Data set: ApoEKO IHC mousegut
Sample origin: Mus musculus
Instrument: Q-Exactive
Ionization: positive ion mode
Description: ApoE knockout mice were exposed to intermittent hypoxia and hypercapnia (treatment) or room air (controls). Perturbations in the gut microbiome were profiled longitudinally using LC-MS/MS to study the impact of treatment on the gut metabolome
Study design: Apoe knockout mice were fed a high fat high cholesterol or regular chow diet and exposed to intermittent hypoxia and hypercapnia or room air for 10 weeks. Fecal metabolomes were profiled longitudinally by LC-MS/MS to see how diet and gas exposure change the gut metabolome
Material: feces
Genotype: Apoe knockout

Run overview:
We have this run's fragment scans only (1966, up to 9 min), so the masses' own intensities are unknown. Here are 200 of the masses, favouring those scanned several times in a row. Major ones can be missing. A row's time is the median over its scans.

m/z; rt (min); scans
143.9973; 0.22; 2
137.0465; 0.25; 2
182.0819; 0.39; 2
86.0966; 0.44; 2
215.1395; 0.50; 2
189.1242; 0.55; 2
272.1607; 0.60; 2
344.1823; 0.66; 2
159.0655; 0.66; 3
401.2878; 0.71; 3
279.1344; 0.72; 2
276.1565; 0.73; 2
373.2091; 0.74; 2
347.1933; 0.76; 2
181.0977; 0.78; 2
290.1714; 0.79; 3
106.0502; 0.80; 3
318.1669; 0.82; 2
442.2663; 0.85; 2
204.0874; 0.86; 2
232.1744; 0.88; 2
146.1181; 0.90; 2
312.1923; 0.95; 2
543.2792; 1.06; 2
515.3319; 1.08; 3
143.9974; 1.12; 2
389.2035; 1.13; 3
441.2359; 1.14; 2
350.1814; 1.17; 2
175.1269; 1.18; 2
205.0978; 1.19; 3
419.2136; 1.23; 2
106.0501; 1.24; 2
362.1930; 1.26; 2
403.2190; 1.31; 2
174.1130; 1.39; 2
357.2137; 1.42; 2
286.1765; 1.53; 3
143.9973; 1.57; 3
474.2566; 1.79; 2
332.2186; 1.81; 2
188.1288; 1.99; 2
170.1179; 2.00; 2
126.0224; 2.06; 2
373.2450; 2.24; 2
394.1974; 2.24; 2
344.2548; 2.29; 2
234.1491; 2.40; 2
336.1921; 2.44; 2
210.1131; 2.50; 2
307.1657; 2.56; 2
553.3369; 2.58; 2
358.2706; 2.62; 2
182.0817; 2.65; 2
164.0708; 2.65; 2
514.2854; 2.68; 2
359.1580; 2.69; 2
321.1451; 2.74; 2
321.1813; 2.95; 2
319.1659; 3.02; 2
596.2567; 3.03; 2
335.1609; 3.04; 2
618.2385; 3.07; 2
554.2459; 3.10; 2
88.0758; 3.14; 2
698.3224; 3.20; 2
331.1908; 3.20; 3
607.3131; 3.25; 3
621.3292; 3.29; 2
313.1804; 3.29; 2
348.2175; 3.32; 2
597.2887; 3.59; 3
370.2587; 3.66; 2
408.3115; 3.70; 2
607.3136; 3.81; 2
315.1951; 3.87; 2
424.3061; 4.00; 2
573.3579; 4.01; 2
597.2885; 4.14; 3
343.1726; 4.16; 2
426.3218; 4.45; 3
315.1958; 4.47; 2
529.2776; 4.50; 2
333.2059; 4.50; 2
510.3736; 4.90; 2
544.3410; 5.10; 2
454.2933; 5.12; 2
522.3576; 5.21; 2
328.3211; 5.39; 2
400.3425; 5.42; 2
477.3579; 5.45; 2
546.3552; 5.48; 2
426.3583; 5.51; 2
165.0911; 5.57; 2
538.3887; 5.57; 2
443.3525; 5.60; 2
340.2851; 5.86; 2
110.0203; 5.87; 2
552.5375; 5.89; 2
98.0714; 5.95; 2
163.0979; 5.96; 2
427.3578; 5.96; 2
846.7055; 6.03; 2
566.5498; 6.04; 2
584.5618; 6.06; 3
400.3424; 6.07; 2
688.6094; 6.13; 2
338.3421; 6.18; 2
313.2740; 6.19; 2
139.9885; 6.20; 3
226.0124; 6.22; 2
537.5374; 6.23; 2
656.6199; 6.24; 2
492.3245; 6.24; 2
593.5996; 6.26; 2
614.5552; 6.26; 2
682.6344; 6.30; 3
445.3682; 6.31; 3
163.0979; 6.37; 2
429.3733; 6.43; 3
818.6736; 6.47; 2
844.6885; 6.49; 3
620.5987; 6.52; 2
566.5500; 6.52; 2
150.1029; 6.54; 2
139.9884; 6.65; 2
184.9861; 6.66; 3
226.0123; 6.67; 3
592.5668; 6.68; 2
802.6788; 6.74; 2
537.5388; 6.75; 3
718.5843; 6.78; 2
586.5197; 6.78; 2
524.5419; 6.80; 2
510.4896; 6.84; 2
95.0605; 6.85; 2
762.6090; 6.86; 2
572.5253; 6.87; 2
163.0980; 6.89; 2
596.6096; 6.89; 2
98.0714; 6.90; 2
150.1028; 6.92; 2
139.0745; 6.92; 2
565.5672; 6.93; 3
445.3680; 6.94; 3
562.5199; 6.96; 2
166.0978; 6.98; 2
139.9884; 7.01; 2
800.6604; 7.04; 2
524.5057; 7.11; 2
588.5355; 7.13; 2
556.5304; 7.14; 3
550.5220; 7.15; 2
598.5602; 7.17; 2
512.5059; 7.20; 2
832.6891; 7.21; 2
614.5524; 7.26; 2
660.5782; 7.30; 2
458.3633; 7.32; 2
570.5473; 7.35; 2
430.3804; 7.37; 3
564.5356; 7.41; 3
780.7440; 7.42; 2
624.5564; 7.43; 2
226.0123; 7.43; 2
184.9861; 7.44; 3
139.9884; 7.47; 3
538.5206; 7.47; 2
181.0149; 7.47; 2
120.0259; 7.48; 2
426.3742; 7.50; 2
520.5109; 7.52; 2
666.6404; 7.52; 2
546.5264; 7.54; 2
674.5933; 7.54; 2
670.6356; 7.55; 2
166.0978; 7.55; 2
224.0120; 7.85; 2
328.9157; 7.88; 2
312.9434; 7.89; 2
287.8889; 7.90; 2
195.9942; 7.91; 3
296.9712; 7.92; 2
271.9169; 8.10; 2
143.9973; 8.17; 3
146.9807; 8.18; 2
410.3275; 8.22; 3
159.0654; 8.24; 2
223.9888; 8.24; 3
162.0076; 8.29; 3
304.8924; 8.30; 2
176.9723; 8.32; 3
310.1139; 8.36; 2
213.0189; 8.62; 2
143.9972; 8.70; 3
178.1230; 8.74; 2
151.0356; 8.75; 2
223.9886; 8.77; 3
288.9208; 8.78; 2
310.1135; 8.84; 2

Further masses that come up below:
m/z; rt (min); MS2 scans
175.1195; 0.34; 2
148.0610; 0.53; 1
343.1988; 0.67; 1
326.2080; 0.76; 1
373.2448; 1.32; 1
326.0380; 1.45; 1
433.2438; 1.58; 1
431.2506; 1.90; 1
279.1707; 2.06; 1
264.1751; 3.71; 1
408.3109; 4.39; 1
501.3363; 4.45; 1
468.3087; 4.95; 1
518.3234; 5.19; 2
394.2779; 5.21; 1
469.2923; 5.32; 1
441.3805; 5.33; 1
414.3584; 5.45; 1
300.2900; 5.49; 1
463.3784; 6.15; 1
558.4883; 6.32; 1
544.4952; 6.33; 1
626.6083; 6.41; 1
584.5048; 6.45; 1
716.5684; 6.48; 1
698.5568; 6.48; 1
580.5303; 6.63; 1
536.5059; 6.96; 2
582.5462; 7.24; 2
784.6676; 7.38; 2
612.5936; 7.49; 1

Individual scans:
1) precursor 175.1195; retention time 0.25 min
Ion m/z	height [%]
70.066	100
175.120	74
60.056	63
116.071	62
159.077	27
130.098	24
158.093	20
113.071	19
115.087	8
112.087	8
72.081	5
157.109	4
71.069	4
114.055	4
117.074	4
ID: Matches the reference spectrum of Arginine. Formula C6H14N4O2, ion [M+H]+, structure N=C(N)NCCCC(N)C(=O)O. Belongs to Carboxylic acids and derivatives.
Peaks:
  175.120 C6H15N4O2+ precursor
  158.093 C6H12N3O2+ (loss of NH3)
  157.109 C6H13N4O+ (loss of H2O)
  130.098 C5H12N3O+ (loss of CH3NO)
  116.071 C5H10NO2+ (loss of CH5N3)
  115.087 C5H11N2O+ (loss of CH4N2O)
  113.071 C5H9N2O+ (loss of CH6N2O)
  112.087 C5H10N3+ (loss of CH5NO2)
  72.081 C4H10N+
  70.066 C4H8N+

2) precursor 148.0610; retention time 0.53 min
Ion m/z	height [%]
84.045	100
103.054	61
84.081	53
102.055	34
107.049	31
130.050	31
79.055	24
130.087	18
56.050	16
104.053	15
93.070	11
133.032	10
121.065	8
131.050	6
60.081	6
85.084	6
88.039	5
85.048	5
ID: [M+H]+ of C5H9NO4: glutamic acid, NC(CCC(=O)O)C(=O)O.

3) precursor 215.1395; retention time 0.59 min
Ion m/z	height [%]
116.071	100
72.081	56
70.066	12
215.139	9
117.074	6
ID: Putatively Valylproline (C10H18N2O3, [M+H]+): C1(C(=O)O)CCCN1C(=O)C(N)C(C)C.
Peaks:
  215.139 C10H19N2O3+ precursor
  116.071 C5H10NO2+ (loss of C5H9NO)
  72.081 C4H10N+ valine immonium
  70.066 C4H8N+ pyrrolinium (proline/pyrrolidine immonium)

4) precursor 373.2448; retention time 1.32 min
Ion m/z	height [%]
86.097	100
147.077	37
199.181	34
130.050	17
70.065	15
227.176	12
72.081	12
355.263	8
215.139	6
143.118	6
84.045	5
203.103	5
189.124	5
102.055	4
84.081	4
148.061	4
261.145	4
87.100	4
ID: [M+H]+ of C17H32N4O5; a weak lead is Ile-Ile-Gln, CCC(C)C(N)C(=O)NC(C(=O)NC(CCC(N)=O)C(=O)O)C(C)CC or something close to it.
Peaks:
  261.145 C11H21N2O5+
  227.176 C12H23N2O2+
  215.139 C10H19N2O3+
  203.103 C8H15N2O4+
  199.181 C11H23N2O+
  189.124 C8H17N2O3+
  148.061 C5H10NO4+
  147.077 C5H11N2O3+
  143.118 C7H15N2O+
  130.050 C5H8NO3+
  102.055 C4H8NO2+
  86.097 C5H12N+
  84.081 C5H10N+
  84.045 C4H6NO+
  72.081 C4H10N+
  70.065 C4H8N+
Candidates for C17H32N4O5 [M+H]+, with the chance of each:
  Ile-Ile-Gln, CCC(C)C(N)C(=O)NC(C(=O)NC(CCC(N)=O)C(=O)O)C(C)CC (0.12)
  Ile-Leu-Gln, CCC(C)C(N)C(=O)NC(CC(C)C)C(=O)NC(CCC(N)=O)C(=O)O (0.04)
  Leu-Leu-Gln, CC(C)CC(N)C(=O)NC(CC(C)C)C(=O)NC(CCC(N)=O)C(=O)O (0.03)
  something else (0.81)

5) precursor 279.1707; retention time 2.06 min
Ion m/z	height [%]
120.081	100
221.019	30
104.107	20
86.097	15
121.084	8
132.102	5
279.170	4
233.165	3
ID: [M+H]+ of C15H22N2O3; a weak lead is H-Phe-Leu-OH, CC(C)CC(NC(=O)C(N)Cc1ccccc1)C(=O)O or something close to it.
Peaks:
  279.170 C15H23N2O3+ precursor
  132.102 C6H14NO2+
  120.081 C8H10N+
  104.107 C5H14NO+
  86.097 C5H12N+

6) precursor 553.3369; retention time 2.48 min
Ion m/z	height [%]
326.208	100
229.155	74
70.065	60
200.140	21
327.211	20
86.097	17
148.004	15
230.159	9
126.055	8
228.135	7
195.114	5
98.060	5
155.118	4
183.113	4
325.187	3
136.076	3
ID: [M+H]+ of C26H44N6O7; a weak lead is CCC(C)C(NC(=O)C(N)CC(N)=O)C(=O)N1CCCC1C(=O)N1CCCC1C(=O)NC(CC(C)C)C(=O)O or something close to it.
Peaks:
  326.208 C16H28N3O4+
  229.155 C11H21N2O3+
  228.135 C10H18N3O3+
  200.140 C9H18N3O2+
  195.114 C10H15N2O2+
  183.113 C9H15N2O2+
  155.118 C8H15N2O+
  126.055 C6H8NO2+
  98.060 C5H8NO+
  86.097 C5H12N+
  70.065 C4H8N+

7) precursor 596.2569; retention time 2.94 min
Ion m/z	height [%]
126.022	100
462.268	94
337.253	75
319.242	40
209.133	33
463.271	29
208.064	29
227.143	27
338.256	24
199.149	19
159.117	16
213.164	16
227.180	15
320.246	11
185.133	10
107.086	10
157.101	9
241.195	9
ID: [M+H]+ of C26H45NO10S2; a weak lead is 3-Sulfocholyltaurine, CC(CCC(=O)NCCS(=O)(=O)O)C1CCC2C3C(O)CC4CC(OS(=O)(=O)O)CCC4(C)C3CC(O)C12C or something close to it. Likely class: Steroids and steroid derivatives.
Peaks:
  337.253 C24H33O+
  319.242 C24H31+
  241.195 C18H25+
  227.180 C17H23+
  227.143 C16H19O+
  213.164 C16H21+
  209.133 C16H17+
  208.064 C7H14NO4S+
  199.149 C15H19+
  185.133 C14H17+
  159.117 C12H15+
  157.101 C12H13+
  126.022 C2H8NO3S+
  107.086 C8H11+
Candidates for C26H45NO10S2 [M+H]+, with the chance of each:
  3-Sulfocholyltaurine, CC(CCC(=O)NCCS(=O)(=O)O)C1CCC2C3C(O)CC4CC(OS(=O)(=O)O)CCC4(C)C3CC(O)C12C (0.40)
  CC(CCC(=O)NCCS(=O)(=O)O)C1CCC2C3C(OS(=O)(=O)O)CC4CC(O)CCC4(C)C3CC(O)C12C (0.13)
  CC(CCC(=O)NCCS(=O)(=O)O)C1CCC2C3C(OS(=O)(=O)O)C(O)C4CC(O)CCC4(C)C3CCC12C (0.06)
  something else (0.41)

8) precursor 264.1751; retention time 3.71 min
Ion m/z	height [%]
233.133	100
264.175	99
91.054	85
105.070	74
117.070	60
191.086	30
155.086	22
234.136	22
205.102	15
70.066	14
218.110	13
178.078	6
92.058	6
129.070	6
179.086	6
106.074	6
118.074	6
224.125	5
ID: Likely Nortriptyline, CNCCC=C1c2ccccc2CCc2ccccc21 (C19H21N, [M+H]+). Likely class: Dibenzocycloheptenes.
Peaks:
  264.175 C19H22N+ precursor
  233.133 C18H17+ (loss of CH5N)
  218.110 C17H14+•
  205.102 C16H13+ (loss of C3H9N)
  191.086 C15H11+ (loss of C4H11N)
  179.086 C14H11+ (loss of C5H11N)
  155.086 C12H11+
  129.070 C10H9+
  117.070 C9H9+
  105.070 C8H9+
  91.054 C7H7+ benzyl/tropylium
  70.066 C4H8N+
Candidates for C19H21N [M+H]+, with the chance of each:
  Nortriptyline, CNCCC=C1c2ccccc2CCc2ccccc21 (0.74)
  something else (0.26)

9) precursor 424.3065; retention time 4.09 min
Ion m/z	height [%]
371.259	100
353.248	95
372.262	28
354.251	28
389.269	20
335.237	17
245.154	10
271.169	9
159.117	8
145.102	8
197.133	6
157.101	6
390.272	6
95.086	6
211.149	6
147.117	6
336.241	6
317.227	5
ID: [M+NH4]+ of C24H38O5; probably 3-Dehydrocholic acid, CC(CCC(=O)O)C1CCC2C3C(O)CC4CC(=O)CCC4(C)C3CC(O)C12C or a near isomer. Likely class: Steroids and steroid derivatives.
Peaks:
  389.269 C24H37O4+ (loss of H2O + NH3)
  371.259 C24H35O3+ (loss of 2 H2O + NH3)
  353.248 C24H33O2+
  335.237 C24H31O+
  211.149 C16H19+
  197.133 C15H17+
  159.117 C12H15+
  157.101 C12H13+
  147.117 C11H15+
  145.102 C11H13+
  95.086 C7H11+
Candidates for C24H38O5 [M+NH4]+, with the chance of each:
  3-Dehydrocholic acid, CC(CCC(=O)O)C1CCC2C3C(O)CC4CC(=O)CCC4(C)C3CC(O)C12C (0.38)
  something else (0.62)

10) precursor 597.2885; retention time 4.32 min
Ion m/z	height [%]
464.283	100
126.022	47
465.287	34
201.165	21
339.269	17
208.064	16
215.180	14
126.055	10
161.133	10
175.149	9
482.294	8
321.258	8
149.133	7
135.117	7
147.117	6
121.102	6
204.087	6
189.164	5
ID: Taurochenodeoxycholic acid 3-sulfate, CC(CCC(=O)NCCS(=O)(=O)O)C1CCC2C3C(O)CC4CC(OS(=O)(=O)O)CCC4(C)C3CCC12C or a close isomer (C26H45NO9S2, [M+NH4]+).
Peaks:
  339.269 C24H35O+
  215.180 C16H23+
  208.064 C7H14NO4S+
  201.165 C15H21+
  189.164 C14H21+
  175.149 C13H19+
  161.133 C12H17+
  149.133 C11H17+
  147.117 C11H15+
  135.117 C10H15+
  126.055 C6H8NO2+
  126.022 C2H8NO3S+
  121.102 C9H13+
Candidates for C26H45NO9S2 [M+NH4]+, with the chance of each:
  Taurochenodeoxycholic acid 3-sulfate, CC(CCC(=O)NCCS(=O)(=O)O)C1CCC2C3C(O)CC4CC(OS(=O)(=O)O)CCC4(C)C3CCC12C (0.38)
  Taurochenodeoxycholic acid 7-sulfate, CC(CCC(=O)NCCS(=O)(=O)O)C1CCC2C3C(OS(=O)(=O)O)CC4CC(O)CCC4(C)C3CCC12C (0.12)
  taurodeoxycholic acid 3-sulfate, CC(CCC(=O)NCCS(=O)(=O)O)C1CCC2C3CCC4CC(OS(=O)(=O)O)CCC4(C)C3CC(O)C12C (0.09)
  something else (0.41)

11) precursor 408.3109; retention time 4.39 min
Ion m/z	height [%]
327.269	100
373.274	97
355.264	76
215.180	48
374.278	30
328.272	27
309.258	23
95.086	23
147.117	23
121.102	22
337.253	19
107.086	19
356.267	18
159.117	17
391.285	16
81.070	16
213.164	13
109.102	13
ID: Tentatively 12-Ketolithocholic acid, CC(CCC(=O)O)C1CCC2C3CCC4CC(O)CCC4(C)C3CC(=O)C12C (C24H38O4, [M+NH4]+). Likely class: Steroids and steroid derivatives.
Peaks:
  391.285 C24H39O4+ (loss of NH3)
  373.274 C24H37O3+ (loss of H2O + NH3)
  355.264 C24H35O2+ (loss of 2 H2O + NH3)
  337.253 C24H33O+
  327.269 C23H35O+
  309.258 C23H33+
  215.180 C16H23+
  213.164 C16H21+
  159.117 C12H15+
  147.117 C11H15+
  121.102 C9H13+
  109.102 C8H13+
  107.086 C8H11+
  95.086 C7H11+
  81.070 C6H9+
Candidates for C24H38O4 [M+NH4]+, with the chance of each:
  12-Ketolithocholic acid, CC(CCC(=O)O)C1CCC2C3CCC4CC(O)CCC4(C)C3CC(=O)C12C (0.55)
  7beta-Hydroxy-12-oxo-5beta-cholan-24-oic Acid, CC(CCC(=O)O)C1CCC2C3C(O)CC4CCCCC4(C)C3CC(=O)C12C (0.07)
  3a,7k-chenodeoxy-cholic-acid, CC(CCC(=O)O)C1CCC2C3C(=O)CC4CC(O)CCC4(C)C3CCC12C (0.06)
  something else (0.32)

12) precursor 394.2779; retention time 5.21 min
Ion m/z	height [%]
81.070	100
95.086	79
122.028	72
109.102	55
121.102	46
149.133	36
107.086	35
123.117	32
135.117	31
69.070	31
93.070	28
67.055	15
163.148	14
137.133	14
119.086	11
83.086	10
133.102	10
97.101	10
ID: Tentatively S-geranylgeranyl-cysteine, CC(C)=CCCC(C)=CCCC(C)=CCCC(C)=CCSCC(N)C(=O)O (C23H39NO2S, [M+H]+). Likely class: Prenol lipids.
Peaks:
  163.148 C12H19+
  149.133 C11H17+
  137.133 C10H17+
  135.117 C10H15+
  133.102 C10H13+
  123.117 C9H15+
  122.028 C3H8NO2S+
  121.102 C9H13+
  119.086 C9H11+
  109.102 C8H13+
  107.086 C8H11+
  97.101 C7H13+
  95.086 C7H11+
  93.070 C7H9+
  83.086 C6H11+
  81.070 C6H9+
  69.070 C5H9+
  67.055 C5H7+
Candidates for C23H39NO2S [M+H]+, with the chance of each:
  S-geranylgeranyl-cysteine, CC(C)=CCCC(C)=CCCC(C)=CCCC(C)=CCSCC(N)C(=O)O (0.59)
  CC(C)=CCCC(C)=CCC(C=C(C)CCC=C(C)C)SCC(N)C(=O)O (0.06)
  CC(C)=CCCC(C)=CCCC(C)=CCCC(C)=CCNC(CS)C(=O)O (0.05)
  CC(C)=CCCC(C)=CCCC(C)=CCCC(C)=CCOC(=O)C(N)CS (0.03)
  something else (0.27)

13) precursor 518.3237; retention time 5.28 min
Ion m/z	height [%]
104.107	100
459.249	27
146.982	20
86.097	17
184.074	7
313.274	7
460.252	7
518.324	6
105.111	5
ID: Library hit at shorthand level: LPC 16:0 | C24H50NO7P | [M+Na]+. Branching and the place of the chain on the backbone are not determined.
Peaks:
  518.324 C24H50NNaO7P+ precursor
  459.249 C21H41NaO7P+ (loss of C3H9N)
  313.274 C19H37O3+
  146.982 C2H5NaO4P+
  104.107 C5H14NO+
  86.097 C5H12N+

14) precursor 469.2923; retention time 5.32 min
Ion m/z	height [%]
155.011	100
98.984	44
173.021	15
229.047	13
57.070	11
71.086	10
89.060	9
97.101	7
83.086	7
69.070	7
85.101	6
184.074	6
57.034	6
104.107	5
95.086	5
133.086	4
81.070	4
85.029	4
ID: Lipid LPG O-16:1 (C22H45O8P, [M+H]+); chains and positions are not fixed.
Peaks:
  229.047 C6H14O7P+
  173.021 C3H10O6P+
  155.011 C3H8O5P+
  133.086 C6H13O3+
  98.984 H4O4P+
  97.101 C7H13+
  95.086 C7H11+
  89.060 C4H9O2+
  85.101 C6H13+
  83.086 C6H11+
  81.070 C6H9+
  71.086 C5H11+
  69.070 C5H9+
  57.070 C4H9+
  57.034 C3H5O+

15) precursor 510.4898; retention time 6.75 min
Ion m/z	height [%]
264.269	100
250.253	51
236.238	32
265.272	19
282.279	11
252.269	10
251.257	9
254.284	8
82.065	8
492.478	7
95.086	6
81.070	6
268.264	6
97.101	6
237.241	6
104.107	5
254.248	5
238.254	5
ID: [M+H]+ of Cer 32:1;O2, C32H63NO3 (rule-based lipid annotation).
Peaks:
  492.478 C32H62NO2+ (loss of H2O)
  282.279 C18H36NO+
  268.264 C17H34NO+
  264.269 C18H34N+
  254.284 C17H36N+
  254.248 C16H32NO+
  252.269 C17H34N+
  250.253 C17H32N+
  238.254 C16H32N+
  236.238 C16H30N+
  97.101 C7H13+
  95.086 C7H11+
  82.065 C5H8N+
  81.070 C6H9+

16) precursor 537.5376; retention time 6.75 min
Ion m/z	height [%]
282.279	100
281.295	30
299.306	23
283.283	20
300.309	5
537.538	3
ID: [M+H]+ of C34H68N2O2; a weak lead is N-[2-(hexadecanoylamino)ethyl]hexadecanamide, CCCCCCCCCCCCCCCC(=O)NCCNC(=O)CCCCCCCCCCCCCCC or something close to it. Likely class: Fatty Acyls.
Peaks:
  537.538 C34H69N2O2+ precursor
  299.306 C18H39N2O+
  282.279 C18H36NO+
  281.295 C18H37N2+

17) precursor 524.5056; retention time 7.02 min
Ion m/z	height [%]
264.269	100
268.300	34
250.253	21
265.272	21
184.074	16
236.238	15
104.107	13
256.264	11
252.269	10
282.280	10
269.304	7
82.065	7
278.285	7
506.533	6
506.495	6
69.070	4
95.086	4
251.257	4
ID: Lipid: Cer 18:1;O2/15:0 (C33H65NO3, [M+H]+).
Peaks:
  506.495 C33H64NO2+ (loss of H2O)
  282.280 C18H36NO+
  278.285 C19H36N+
  268.300 C18H38N+
  264.269 C18H34N+
  256.264 C16H34NO+
  252.269 C17H34N+
  250.253 C17H32N+
  236.238 C16H30N+
  95.086 C7H11+
  82.065 C5H8N+
  69.070 C5H9+

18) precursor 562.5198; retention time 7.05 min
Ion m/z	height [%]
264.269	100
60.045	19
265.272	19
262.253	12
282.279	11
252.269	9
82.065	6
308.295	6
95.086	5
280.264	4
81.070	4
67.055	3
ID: The fragments point to ceramide: Cer 18:1;O2/18:2, C36H67NO3, [M+H]+.
Peaks:
  308.295 C20H38NO+
  282.279 C18H36NO+
  280.264 C18H34NO+
  264.269 C18H34N+
  262.253 C18H32N+
  252.269 C17H34N+
  95.086 C7H11+
  82.065 C5H8N+
  81.070 C6H9+
  60.045 C2H6NO+

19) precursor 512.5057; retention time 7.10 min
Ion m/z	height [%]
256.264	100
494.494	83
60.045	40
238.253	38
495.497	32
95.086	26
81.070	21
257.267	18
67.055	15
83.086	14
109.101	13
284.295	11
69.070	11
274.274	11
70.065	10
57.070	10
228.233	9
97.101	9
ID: Tentatively the lipid Cer 32:0;O2 (C32H65NO3, [M+H]+).
Peaks:
  494.494 C32H64NO2+ (loss of H2O)
  284.295 C18H38NO+
  274.274 C16H36NO2+
  256.264 C16H34NO+
  238.253 C16H32N+
  228.233 C14H30NO+
  109.101 C8H13+
  97.101 C7H13+
  95.086 C7H11+
  83.086 C6H11+
  81.070 C6H9+
  70.065 C4H8N+
  69.070 C5H9+
  67.055 C5H7+
  60.045 C2H6NO+
  57.070 C4H9+

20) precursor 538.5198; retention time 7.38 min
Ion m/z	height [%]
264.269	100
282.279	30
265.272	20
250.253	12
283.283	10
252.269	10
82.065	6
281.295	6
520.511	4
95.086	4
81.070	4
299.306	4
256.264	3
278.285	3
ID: Cer 18:1;O2/16:0, C34H67NO3, [M+H]+; ceramide by its class-specific fragments.
Peaks:
  520.511 C34H66NO2+ (loss of H2O)
  282.279 C18H36NO+
  264.269 C18H34N+
  252.269 C17H34N+
  250.253 C17H32N+
  95.086 C7H11+
  82.065 C5H8N+

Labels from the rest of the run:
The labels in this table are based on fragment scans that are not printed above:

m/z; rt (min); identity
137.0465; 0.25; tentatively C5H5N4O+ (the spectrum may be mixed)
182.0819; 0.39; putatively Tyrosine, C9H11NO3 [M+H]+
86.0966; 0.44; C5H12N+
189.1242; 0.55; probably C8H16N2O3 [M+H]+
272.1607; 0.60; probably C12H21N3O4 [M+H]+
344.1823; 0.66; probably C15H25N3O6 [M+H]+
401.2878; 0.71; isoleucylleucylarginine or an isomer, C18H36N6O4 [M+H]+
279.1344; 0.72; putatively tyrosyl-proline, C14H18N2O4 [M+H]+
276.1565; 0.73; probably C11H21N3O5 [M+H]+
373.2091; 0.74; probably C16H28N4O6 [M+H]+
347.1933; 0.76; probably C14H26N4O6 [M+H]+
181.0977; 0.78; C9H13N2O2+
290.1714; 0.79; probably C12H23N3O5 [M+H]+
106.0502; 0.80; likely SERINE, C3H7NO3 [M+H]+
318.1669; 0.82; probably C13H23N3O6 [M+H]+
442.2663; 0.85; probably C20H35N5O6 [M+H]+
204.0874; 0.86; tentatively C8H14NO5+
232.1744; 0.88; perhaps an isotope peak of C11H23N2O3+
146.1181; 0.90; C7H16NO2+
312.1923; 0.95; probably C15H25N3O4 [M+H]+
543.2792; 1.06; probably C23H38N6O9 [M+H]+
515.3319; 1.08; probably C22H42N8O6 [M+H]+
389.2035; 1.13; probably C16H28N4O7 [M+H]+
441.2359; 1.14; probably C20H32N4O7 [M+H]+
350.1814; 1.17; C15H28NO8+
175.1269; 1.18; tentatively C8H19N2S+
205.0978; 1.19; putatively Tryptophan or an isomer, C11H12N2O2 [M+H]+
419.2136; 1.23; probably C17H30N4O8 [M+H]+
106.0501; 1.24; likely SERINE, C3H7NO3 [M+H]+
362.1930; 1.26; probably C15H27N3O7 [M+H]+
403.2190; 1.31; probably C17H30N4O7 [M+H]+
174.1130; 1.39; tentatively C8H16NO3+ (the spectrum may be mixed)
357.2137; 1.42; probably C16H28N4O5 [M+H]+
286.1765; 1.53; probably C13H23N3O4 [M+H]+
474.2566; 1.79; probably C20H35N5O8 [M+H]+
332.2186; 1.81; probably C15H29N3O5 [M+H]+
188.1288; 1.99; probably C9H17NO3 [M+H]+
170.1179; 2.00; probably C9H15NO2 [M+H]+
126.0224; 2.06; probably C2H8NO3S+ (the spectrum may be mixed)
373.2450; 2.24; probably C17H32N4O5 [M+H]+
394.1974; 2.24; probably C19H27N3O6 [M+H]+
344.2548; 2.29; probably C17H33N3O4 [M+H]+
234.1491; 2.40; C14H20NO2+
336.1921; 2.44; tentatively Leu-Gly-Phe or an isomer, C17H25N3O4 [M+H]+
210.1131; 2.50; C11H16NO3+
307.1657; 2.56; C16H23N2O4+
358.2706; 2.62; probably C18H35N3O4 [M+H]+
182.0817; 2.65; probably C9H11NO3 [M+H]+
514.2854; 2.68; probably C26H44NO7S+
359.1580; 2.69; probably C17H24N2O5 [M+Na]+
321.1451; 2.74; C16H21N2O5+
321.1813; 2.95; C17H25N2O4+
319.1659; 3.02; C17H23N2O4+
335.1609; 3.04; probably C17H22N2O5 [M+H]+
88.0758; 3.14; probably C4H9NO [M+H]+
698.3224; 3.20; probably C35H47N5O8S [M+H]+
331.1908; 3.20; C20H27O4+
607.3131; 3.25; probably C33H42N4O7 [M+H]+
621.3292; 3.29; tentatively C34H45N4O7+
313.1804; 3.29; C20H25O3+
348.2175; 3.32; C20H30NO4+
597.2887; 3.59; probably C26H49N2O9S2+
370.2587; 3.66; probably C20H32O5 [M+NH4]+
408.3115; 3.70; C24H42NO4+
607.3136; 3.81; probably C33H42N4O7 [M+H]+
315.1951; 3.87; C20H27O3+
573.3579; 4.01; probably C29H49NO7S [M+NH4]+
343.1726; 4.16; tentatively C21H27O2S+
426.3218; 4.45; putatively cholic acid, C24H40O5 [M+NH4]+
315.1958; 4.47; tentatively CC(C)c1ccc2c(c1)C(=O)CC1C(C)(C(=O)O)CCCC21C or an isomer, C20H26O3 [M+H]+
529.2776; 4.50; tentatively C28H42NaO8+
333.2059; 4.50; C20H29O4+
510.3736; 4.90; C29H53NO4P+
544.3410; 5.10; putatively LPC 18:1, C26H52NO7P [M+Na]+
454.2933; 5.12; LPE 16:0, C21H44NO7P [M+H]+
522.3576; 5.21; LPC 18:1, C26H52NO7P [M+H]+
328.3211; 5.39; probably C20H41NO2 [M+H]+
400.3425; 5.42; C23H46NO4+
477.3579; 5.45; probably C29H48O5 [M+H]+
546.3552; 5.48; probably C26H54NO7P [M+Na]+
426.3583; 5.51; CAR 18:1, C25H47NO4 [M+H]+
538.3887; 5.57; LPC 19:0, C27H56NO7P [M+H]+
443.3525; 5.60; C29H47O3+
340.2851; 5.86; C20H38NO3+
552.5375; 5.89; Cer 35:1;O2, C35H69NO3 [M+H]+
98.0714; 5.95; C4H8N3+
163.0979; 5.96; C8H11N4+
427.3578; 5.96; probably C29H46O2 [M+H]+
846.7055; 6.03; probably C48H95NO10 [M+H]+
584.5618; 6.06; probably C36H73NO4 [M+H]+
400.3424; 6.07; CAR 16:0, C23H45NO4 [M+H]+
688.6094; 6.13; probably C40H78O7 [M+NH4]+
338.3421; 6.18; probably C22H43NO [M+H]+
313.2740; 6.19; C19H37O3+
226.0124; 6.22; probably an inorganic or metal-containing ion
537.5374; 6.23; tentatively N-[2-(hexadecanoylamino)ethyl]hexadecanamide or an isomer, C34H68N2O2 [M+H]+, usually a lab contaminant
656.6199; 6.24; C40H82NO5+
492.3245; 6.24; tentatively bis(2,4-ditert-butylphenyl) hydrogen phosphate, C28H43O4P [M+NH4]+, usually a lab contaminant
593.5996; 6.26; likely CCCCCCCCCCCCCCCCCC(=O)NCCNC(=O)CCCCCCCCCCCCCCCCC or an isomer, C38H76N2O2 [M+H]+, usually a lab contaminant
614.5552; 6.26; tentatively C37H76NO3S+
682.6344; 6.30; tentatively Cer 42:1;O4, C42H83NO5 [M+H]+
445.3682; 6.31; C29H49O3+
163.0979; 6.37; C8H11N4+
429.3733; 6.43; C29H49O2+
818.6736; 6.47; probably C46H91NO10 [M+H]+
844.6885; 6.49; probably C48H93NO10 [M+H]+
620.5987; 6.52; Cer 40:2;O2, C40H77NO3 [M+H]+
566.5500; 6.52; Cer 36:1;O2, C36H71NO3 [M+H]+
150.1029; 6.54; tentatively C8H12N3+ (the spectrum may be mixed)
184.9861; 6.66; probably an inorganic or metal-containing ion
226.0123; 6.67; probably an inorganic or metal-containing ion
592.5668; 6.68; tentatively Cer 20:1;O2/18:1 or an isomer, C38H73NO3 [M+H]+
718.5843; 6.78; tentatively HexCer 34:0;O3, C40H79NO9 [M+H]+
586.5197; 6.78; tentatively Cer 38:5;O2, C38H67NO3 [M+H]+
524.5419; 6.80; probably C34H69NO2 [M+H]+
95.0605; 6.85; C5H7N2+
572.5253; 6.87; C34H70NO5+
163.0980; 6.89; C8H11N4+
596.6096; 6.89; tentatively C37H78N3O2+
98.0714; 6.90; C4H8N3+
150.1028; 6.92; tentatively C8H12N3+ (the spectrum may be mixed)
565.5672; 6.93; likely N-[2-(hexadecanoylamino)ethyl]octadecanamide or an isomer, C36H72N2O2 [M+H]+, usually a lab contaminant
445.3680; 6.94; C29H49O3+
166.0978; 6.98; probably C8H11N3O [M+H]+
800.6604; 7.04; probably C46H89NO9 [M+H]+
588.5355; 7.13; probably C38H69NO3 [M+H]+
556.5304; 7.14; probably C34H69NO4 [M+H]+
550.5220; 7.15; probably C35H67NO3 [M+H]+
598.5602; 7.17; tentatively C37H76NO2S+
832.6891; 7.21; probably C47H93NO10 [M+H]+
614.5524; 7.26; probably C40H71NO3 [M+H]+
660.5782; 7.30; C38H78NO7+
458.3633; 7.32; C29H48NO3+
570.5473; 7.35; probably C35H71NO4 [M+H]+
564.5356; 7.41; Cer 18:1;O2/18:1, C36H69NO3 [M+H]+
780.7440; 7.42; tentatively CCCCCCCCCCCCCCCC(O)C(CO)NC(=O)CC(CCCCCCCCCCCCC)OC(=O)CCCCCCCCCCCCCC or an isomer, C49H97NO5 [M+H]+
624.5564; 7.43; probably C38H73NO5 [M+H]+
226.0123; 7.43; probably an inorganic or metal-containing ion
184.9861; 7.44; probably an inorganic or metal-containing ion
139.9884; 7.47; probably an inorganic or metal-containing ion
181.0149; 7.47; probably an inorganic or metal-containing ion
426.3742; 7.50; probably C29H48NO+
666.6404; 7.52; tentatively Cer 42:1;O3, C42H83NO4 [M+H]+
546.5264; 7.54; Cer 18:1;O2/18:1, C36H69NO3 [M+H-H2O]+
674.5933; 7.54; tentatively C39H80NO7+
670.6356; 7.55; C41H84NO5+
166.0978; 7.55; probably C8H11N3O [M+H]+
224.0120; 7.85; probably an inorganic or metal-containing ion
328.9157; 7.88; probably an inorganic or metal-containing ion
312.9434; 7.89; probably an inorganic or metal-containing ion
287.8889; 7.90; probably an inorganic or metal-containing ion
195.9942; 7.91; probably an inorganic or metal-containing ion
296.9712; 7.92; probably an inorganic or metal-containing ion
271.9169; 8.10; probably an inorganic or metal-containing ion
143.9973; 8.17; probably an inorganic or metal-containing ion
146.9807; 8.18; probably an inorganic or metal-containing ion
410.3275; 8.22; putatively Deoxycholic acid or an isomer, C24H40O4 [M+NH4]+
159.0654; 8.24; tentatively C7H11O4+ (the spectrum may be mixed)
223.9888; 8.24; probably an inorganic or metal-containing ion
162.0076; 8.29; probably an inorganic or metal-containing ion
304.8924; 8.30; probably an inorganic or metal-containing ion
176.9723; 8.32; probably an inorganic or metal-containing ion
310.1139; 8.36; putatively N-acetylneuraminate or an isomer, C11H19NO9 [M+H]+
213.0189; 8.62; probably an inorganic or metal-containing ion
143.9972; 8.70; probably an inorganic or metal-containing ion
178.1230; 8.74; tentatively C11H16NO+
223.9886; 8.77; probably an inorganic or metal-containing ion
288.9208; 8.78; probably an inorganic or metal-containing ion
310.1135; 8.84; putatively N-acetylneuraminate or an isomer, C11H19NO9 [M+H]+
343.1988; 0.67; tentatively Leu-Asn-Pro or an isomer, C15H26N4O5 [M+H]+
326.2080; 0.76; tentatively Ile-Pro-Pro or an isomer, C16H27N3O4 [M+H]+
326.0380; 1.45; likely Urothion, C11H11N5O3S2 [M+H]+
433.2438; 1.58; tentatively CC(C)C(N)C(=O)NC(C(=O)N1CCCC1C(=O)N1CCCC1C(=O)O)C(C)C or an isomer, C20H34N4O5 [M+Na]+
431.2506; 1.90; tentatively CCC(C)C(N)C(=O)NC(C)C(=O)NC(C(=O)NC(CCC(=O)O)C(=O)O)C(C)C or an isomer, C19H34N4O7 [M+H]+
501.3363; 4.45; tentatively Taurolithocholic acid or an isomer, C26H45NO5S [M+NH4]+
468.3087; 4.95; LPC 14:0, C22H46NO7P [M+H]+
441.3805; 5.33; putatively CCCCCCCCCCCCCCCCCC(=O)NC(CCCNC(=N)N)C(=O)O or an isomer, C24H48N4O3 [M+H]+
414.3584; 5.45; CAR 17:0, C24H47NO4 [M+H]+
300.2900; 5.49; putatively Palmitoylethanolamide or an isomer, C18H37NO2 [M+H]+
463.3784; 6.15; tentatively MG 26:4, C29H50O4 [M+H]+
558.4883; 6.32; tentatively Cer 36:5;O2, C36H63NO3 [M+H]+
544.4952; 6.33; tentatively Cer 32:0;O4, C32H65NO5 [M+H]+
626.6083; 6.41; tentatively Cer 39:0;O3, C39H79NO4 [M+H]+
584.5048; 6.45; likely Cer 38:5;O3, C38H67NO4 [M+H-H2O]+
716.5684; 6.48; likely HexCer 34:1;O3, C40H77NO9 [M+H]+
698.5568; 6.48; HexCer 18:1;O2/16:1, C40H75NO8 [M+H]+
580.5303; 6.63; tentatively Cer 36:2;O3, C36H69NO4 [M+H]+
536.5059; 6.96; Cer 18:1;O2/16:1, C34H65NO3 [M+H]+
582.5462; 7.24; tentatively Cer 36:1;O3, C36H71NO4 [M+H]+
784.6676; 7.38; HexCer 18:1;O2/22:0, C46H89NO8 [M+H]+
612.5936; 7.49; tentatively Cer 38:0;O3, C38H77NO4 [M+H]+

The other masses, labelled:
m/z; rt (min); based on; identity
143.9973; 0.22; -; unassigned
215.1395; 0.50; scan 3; putatively Valylproline, C10H18N2O3 [M+H]+
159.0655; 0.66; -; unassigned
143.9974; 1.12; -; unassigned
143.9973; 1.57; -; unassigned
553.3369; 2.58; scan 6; tentatively CCC(C)C(NC(=O)C(N)CC(N)=O)C(=O)N1CCCC1C(=O)N1CCCC1C(=O)NC(CC(C)C)C(=O)O or an isomer, C26H44N6O7 [M+H]+
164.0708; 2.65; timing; probably [M+H-H2O]+ of the molecule that gives 182.0817 (C9H11NO3)
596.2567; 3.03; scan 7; tentatively 3-Sulfocholyltaurine or an isomer, C26H45NO10S2 [M+H]+
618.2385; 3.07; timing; probably [M+Na]+ of the molecule that gives 596.2567 (tentatively 3-Sulfocholyltaurine or an isomer)
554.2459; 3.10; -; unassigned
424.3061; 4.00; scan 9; likely 3-Dehydrocholic acid or an isomer, C24H38O5 [M+NH4]+
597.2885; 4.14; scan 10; Taurochenodeoxycholic acid 3-sulfate or an isomer, C26H45NO9S2 [M+NH4]+
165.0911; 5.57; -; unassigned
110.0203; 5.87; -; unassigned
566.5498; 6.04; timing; probably [M+H-H2O]+ of the molecule that gives 584.5618 (C36H73NO4)
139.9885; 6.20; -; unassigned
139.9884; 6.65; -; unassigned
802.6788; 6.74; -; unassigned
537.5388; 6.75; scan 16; tentatively N-[2-(hexadecanoylamino)ethyl]hexadecanamide or an isomer, C34H68N2O2 [M+H]+, usually a lab contaminant
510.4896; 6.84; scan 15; Cer 32:1;O2, C32H63NO3 [M+H]+
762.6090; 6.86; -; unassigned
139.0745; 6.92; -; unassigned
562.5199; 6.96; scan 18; Cer 18:1;O2/18:2, C36H67NO3 [M+H]+
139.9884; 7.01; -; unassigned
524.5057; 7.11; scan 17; Cer 18:1;O2/15:0, C33H65NO3 [M+H]+
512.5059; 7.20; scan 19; tentatively Cer 32:0;O2, C32H65NO3 [M+H]+
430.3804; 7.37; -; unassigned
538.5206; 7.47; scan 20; Cer 18:1;O2/16:0, C34H67NO3 [M+H]+
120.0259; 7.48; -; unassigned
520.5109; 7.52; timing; probably [M+H-H2O]+ of the molecule that gives 538.5206 (Cer 18:1;O2/16:0)
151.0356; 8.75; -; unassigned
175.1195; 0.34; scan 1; putatively Arginine, C6H14N4O2 [M+H]+
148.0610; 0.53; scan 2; likely glutamic acid, C5H9NO4 [M+H]+
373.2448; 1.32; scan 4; tentatively Ile-Ile-Gln or an isomer, C17H32N4O5 [M+H]+
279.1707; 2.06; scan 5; tentatively H-Phe-Leu-OH or an isomer, C15H22N2O3 [M+H]+
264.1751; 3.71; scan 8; likely Nortriptyline, C19H21N [M+H]+
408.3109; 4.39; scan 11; tentatively 12-Ketolithocholic acid, C24H38O4 [M+NH4]+
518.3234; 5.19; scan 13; putatively LPC 16:0, C24H50NO7P [M+Na]+
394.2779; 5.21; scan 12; tentatively S-geranylgeranyl-cysteine, C23H39NO2S [M+H]+
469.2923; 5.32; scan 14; LPG O-16:1, C22H45O8P [M+H]+

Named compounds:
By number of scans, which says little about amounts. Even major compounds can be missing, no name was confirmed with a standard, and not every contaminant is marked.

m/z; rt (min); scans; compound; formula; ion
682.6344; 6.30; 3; tentatively Cer 42:1;O4; C42H83NO5; [M+H]+
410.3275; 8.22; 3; putatively Deoxycholic acid or an isomer; C24H40O4; [M+NH4]+
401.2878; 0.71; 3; isoleucylleucylarginine or an isomer; C18H36N6O4; [M+H]+
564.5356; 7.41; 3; Cer 18:1;O2/18:1; C36H69NO3; [M+H]+
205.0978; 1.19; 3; putatively Tryptophan or an isomer; C11H12N2O2; [M+H]+
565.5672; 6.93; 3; likely N-[2-(hexadecanoylamino)ethyl]octadecanamide or an isomer, usually a lab contaminant; C36H72N2O2; [M+H]+
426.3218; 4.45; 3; putatively cholic acid; C24H40O5; [M+NH4]+
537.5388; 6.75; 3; tentatively N-[2-(hexadecanoylamino)ethyl]hexadecanamide or an isomer, usually a lab contaminant; C34H68N2O2; [M+H]+
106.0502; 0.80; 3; likely SERINE; C3H7NO3; [M+H]+
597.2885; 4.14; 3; Taurochenodeoxycholic acid 3-sulfate or an isomer; C26H45NO9S2; [M+NH4]+
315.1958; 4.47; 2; tentatively CC(C)c1ccc2c(c1)C(=O)CC1C(C)(C(=O)O)CCCC21C or an isomer; C20H26O3; [M+H]+
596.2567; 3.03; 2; tentatively 3-Sulfocholyltaurine or an isomer; C26H45NO10S2; [M+H]+
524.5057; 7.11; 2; Cer 18:1;O2/15:0; C33H65NO3; [M+H]+
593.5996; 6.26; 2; likely CCCCCCCCCCCCCCCCCC(=O)NCCNC(=O)CCCCCCCCCCCCCCCCC or an isomer, usually a lab contaminant; C38H76N2O2; [M+H]+
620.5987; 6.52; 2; Cer 40:2;O2; C40H77NO3; [M+H]+
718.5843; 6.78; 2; tentatively HexCer 34:0;O3; C40H79NO9; [M+H]+
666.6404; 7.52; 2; tentatively Cer 42:1;O3; C42H83NO4; [M+H]+
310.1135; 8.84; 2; putatively N-acetylneuraminate or an isomer; C11H19NO9; [M+H]+
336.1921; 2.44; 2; tentatively Leu-Gly-Phe or an isomer; C17H25N3O4; [M+H]+
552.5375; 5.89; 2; Cer 35:1;O2; C35H69NO3; [M+H]+
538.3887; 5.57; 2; LPC 19:0; C27H56NO7P; [M+H]+
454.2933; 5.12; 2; LPE 16:0; C21H44NO7P; [M+H]+
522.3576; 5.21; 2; LPC 18:1; C26H52NO7P; [M+H]+
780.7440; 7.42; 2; tentatively CCCCCCCCCCCCCCCC(O)C(CO)NC(=O)CC(CCCCCCCCCCCCC)OC(=O)CCCCCCCCCCCCCC or an isomer; C49H97NO5; [M+H]+
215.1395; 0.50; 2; putatively Valylproline; C10H18N2O3; [M+H]+
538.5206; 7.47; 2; Cer 18:1;O2/16:0; C34H67NO3; [M+H]+
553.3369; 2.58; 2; tentatively CCC(C)C(NC(=O)C(N)CC(N)=O)C(=O)N1CCCC1C(=O)N1CCCC1C(=O)NC(CC(C)C)C(=O)O or an isomer; C26H44N6O7; [M+H]+
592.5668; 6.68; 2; tentatively Cer 20:1;O2/18:1 or an isomer; C38H73NO3; [M+H]+
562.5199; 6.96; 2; Cer 18:1;O2/18:2; C36H67NO3; [M+H]+
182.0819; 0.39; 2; putatively Tyrosine; C9H11NO3; [M+H]+
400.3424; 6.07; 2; CAR 16:0; C23H45NO4; [M+H]+
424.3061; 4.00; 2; likely 3-Dehydrocholic acid or an isomer; C24H38O5; [M+NH4]+
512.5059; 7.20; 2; tentatively Cer 32:0;O2; C32H65NO3; [M+H]+
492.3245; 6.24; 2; tentatively bis(2,4-ditert-butylphenyl) hydrogen phosphate, usually a lab contaminant; C28H43O4P; [M+NH4]+
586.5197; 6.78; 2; tentatively Cer 38:5;O2; C38H67NO3; [M+H]+
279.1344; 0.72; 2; putatively tyrosyl-proline; C14H18N2O4; [M+H]+
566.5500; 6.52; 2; Cer 36:1;O2; C36H71NO3; [M+H]+
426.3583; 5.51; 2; CAR 18:1; C25H47NO4; [M+H]+
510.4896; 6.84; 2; Cer 32:1;O2; C32H63NO3; [M+H]+
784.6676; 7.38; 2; HexCer 18:1;O2/22:0; C46H89NO8; [M+H]+
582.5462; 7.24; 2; tentatively Cer 36:1;O3; C36H71NO4; [M+H]+
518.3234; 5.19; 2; putatively LPC 16:0; C24H50NO7P; [M+Na]+
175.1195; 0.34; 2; putatively Arginine; C6H14N4O2; [M+H]+
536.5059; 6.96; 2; Cer 18:1;O2/16:1; C34H65NO3; [M+H]+
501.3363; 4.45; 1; tentatively Taurolithocholic acid or an isomer; C26H45NO5S; [M+NH4]+
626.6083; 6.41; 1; tentatively Cer 39:0;O3; C39H79NO4; [M+H]+
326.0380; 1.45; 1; likely Urothion; C11H11N5O3S2; [M+H]+
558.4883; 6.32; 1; tentatively Cer 36:5;O2; C36H63NO3; [M+H]+
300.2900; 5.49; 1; putatively Palmitoylethanolamide or an isomer; C18H37NO2; [M+H]+
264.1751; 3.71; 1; likely Nortriptyline; C19H21N; [M+H]+
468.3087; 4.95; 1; LPC 14:0; C22H46NO7P; [M+H]+
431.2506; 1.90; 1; tentatively CCC(C)C(N)C(=O)NC(C)C(=O)NC(C(=O)NC(CCC(=O)O)C(=O)O)C(C)C or an isomer; C19H34N4O7; [M+H]+
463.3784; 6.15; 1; tentatively MG 26:4; C29H50O4; [M+H]+
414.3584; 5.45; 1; CAR 17:0; C24H47NO4; [M+H]+
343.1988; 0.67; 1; tentatively Leu-Asn-Pro or an isomer; C15H26N4O5; [M+H]+
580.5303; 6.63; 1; tentatively Cer 36:2;O3; C36H69NO4; [M+H]+
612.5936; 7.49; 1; tentatively Cer 38:0;O3; C38H77NO4; [M+H]+
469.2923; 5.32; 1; LPG O-16:1; C22H45O8P; [M+H]+
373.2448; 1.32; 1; tentatively Ile-Ile-Gln or an isomer; C17H32N4O5; [M+H]+
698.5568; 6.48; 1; HexCer 18:1;O2/16:1; C40H75NO8; [M+H]+
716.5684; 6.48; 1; likely HexCer 34:1;O3; C40H77NO9; [M+H]+
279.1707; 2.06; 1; tentatively H-Phe-Leu-OH or an isomer; C15H22N2O3; [M+H]+
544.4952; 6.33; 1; tentatively Cer 32:0;O4; C32H65NO5; [M+H]+
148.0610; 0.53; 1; likely glutamic acid; C5H9NO4; [M+H]+
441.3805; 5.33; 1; putatively CCCCCCCCCCCCCCCCCC(=O)NC(CCCNC(=N)N)C(=O)O or an isomer; C24H48N4O3; [M+H]+
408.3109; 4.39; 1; tentatively 12-Ketolithocholic acid; C24H38O4; [M+NH4]+
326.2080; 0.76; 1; tentatively Ile-Pro-Pro or an isomer; C16H27N3O4; [M+H]+
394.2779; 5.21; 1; tentatively S-geranylgeranyl-cysteine; C23H39NO2S; [M+H]+
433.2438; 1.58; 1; tentatively CC(C)C(N)C(=O)NC(C(=O)N1CCCC1C(=O)N1CCCC1C(=O)O)C(C)C or an isomer; C20H34N4O5; [M+Na]+
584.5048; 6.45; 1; likely Cer 38:5;O3; C38H67NO4; [M+H-H2O]+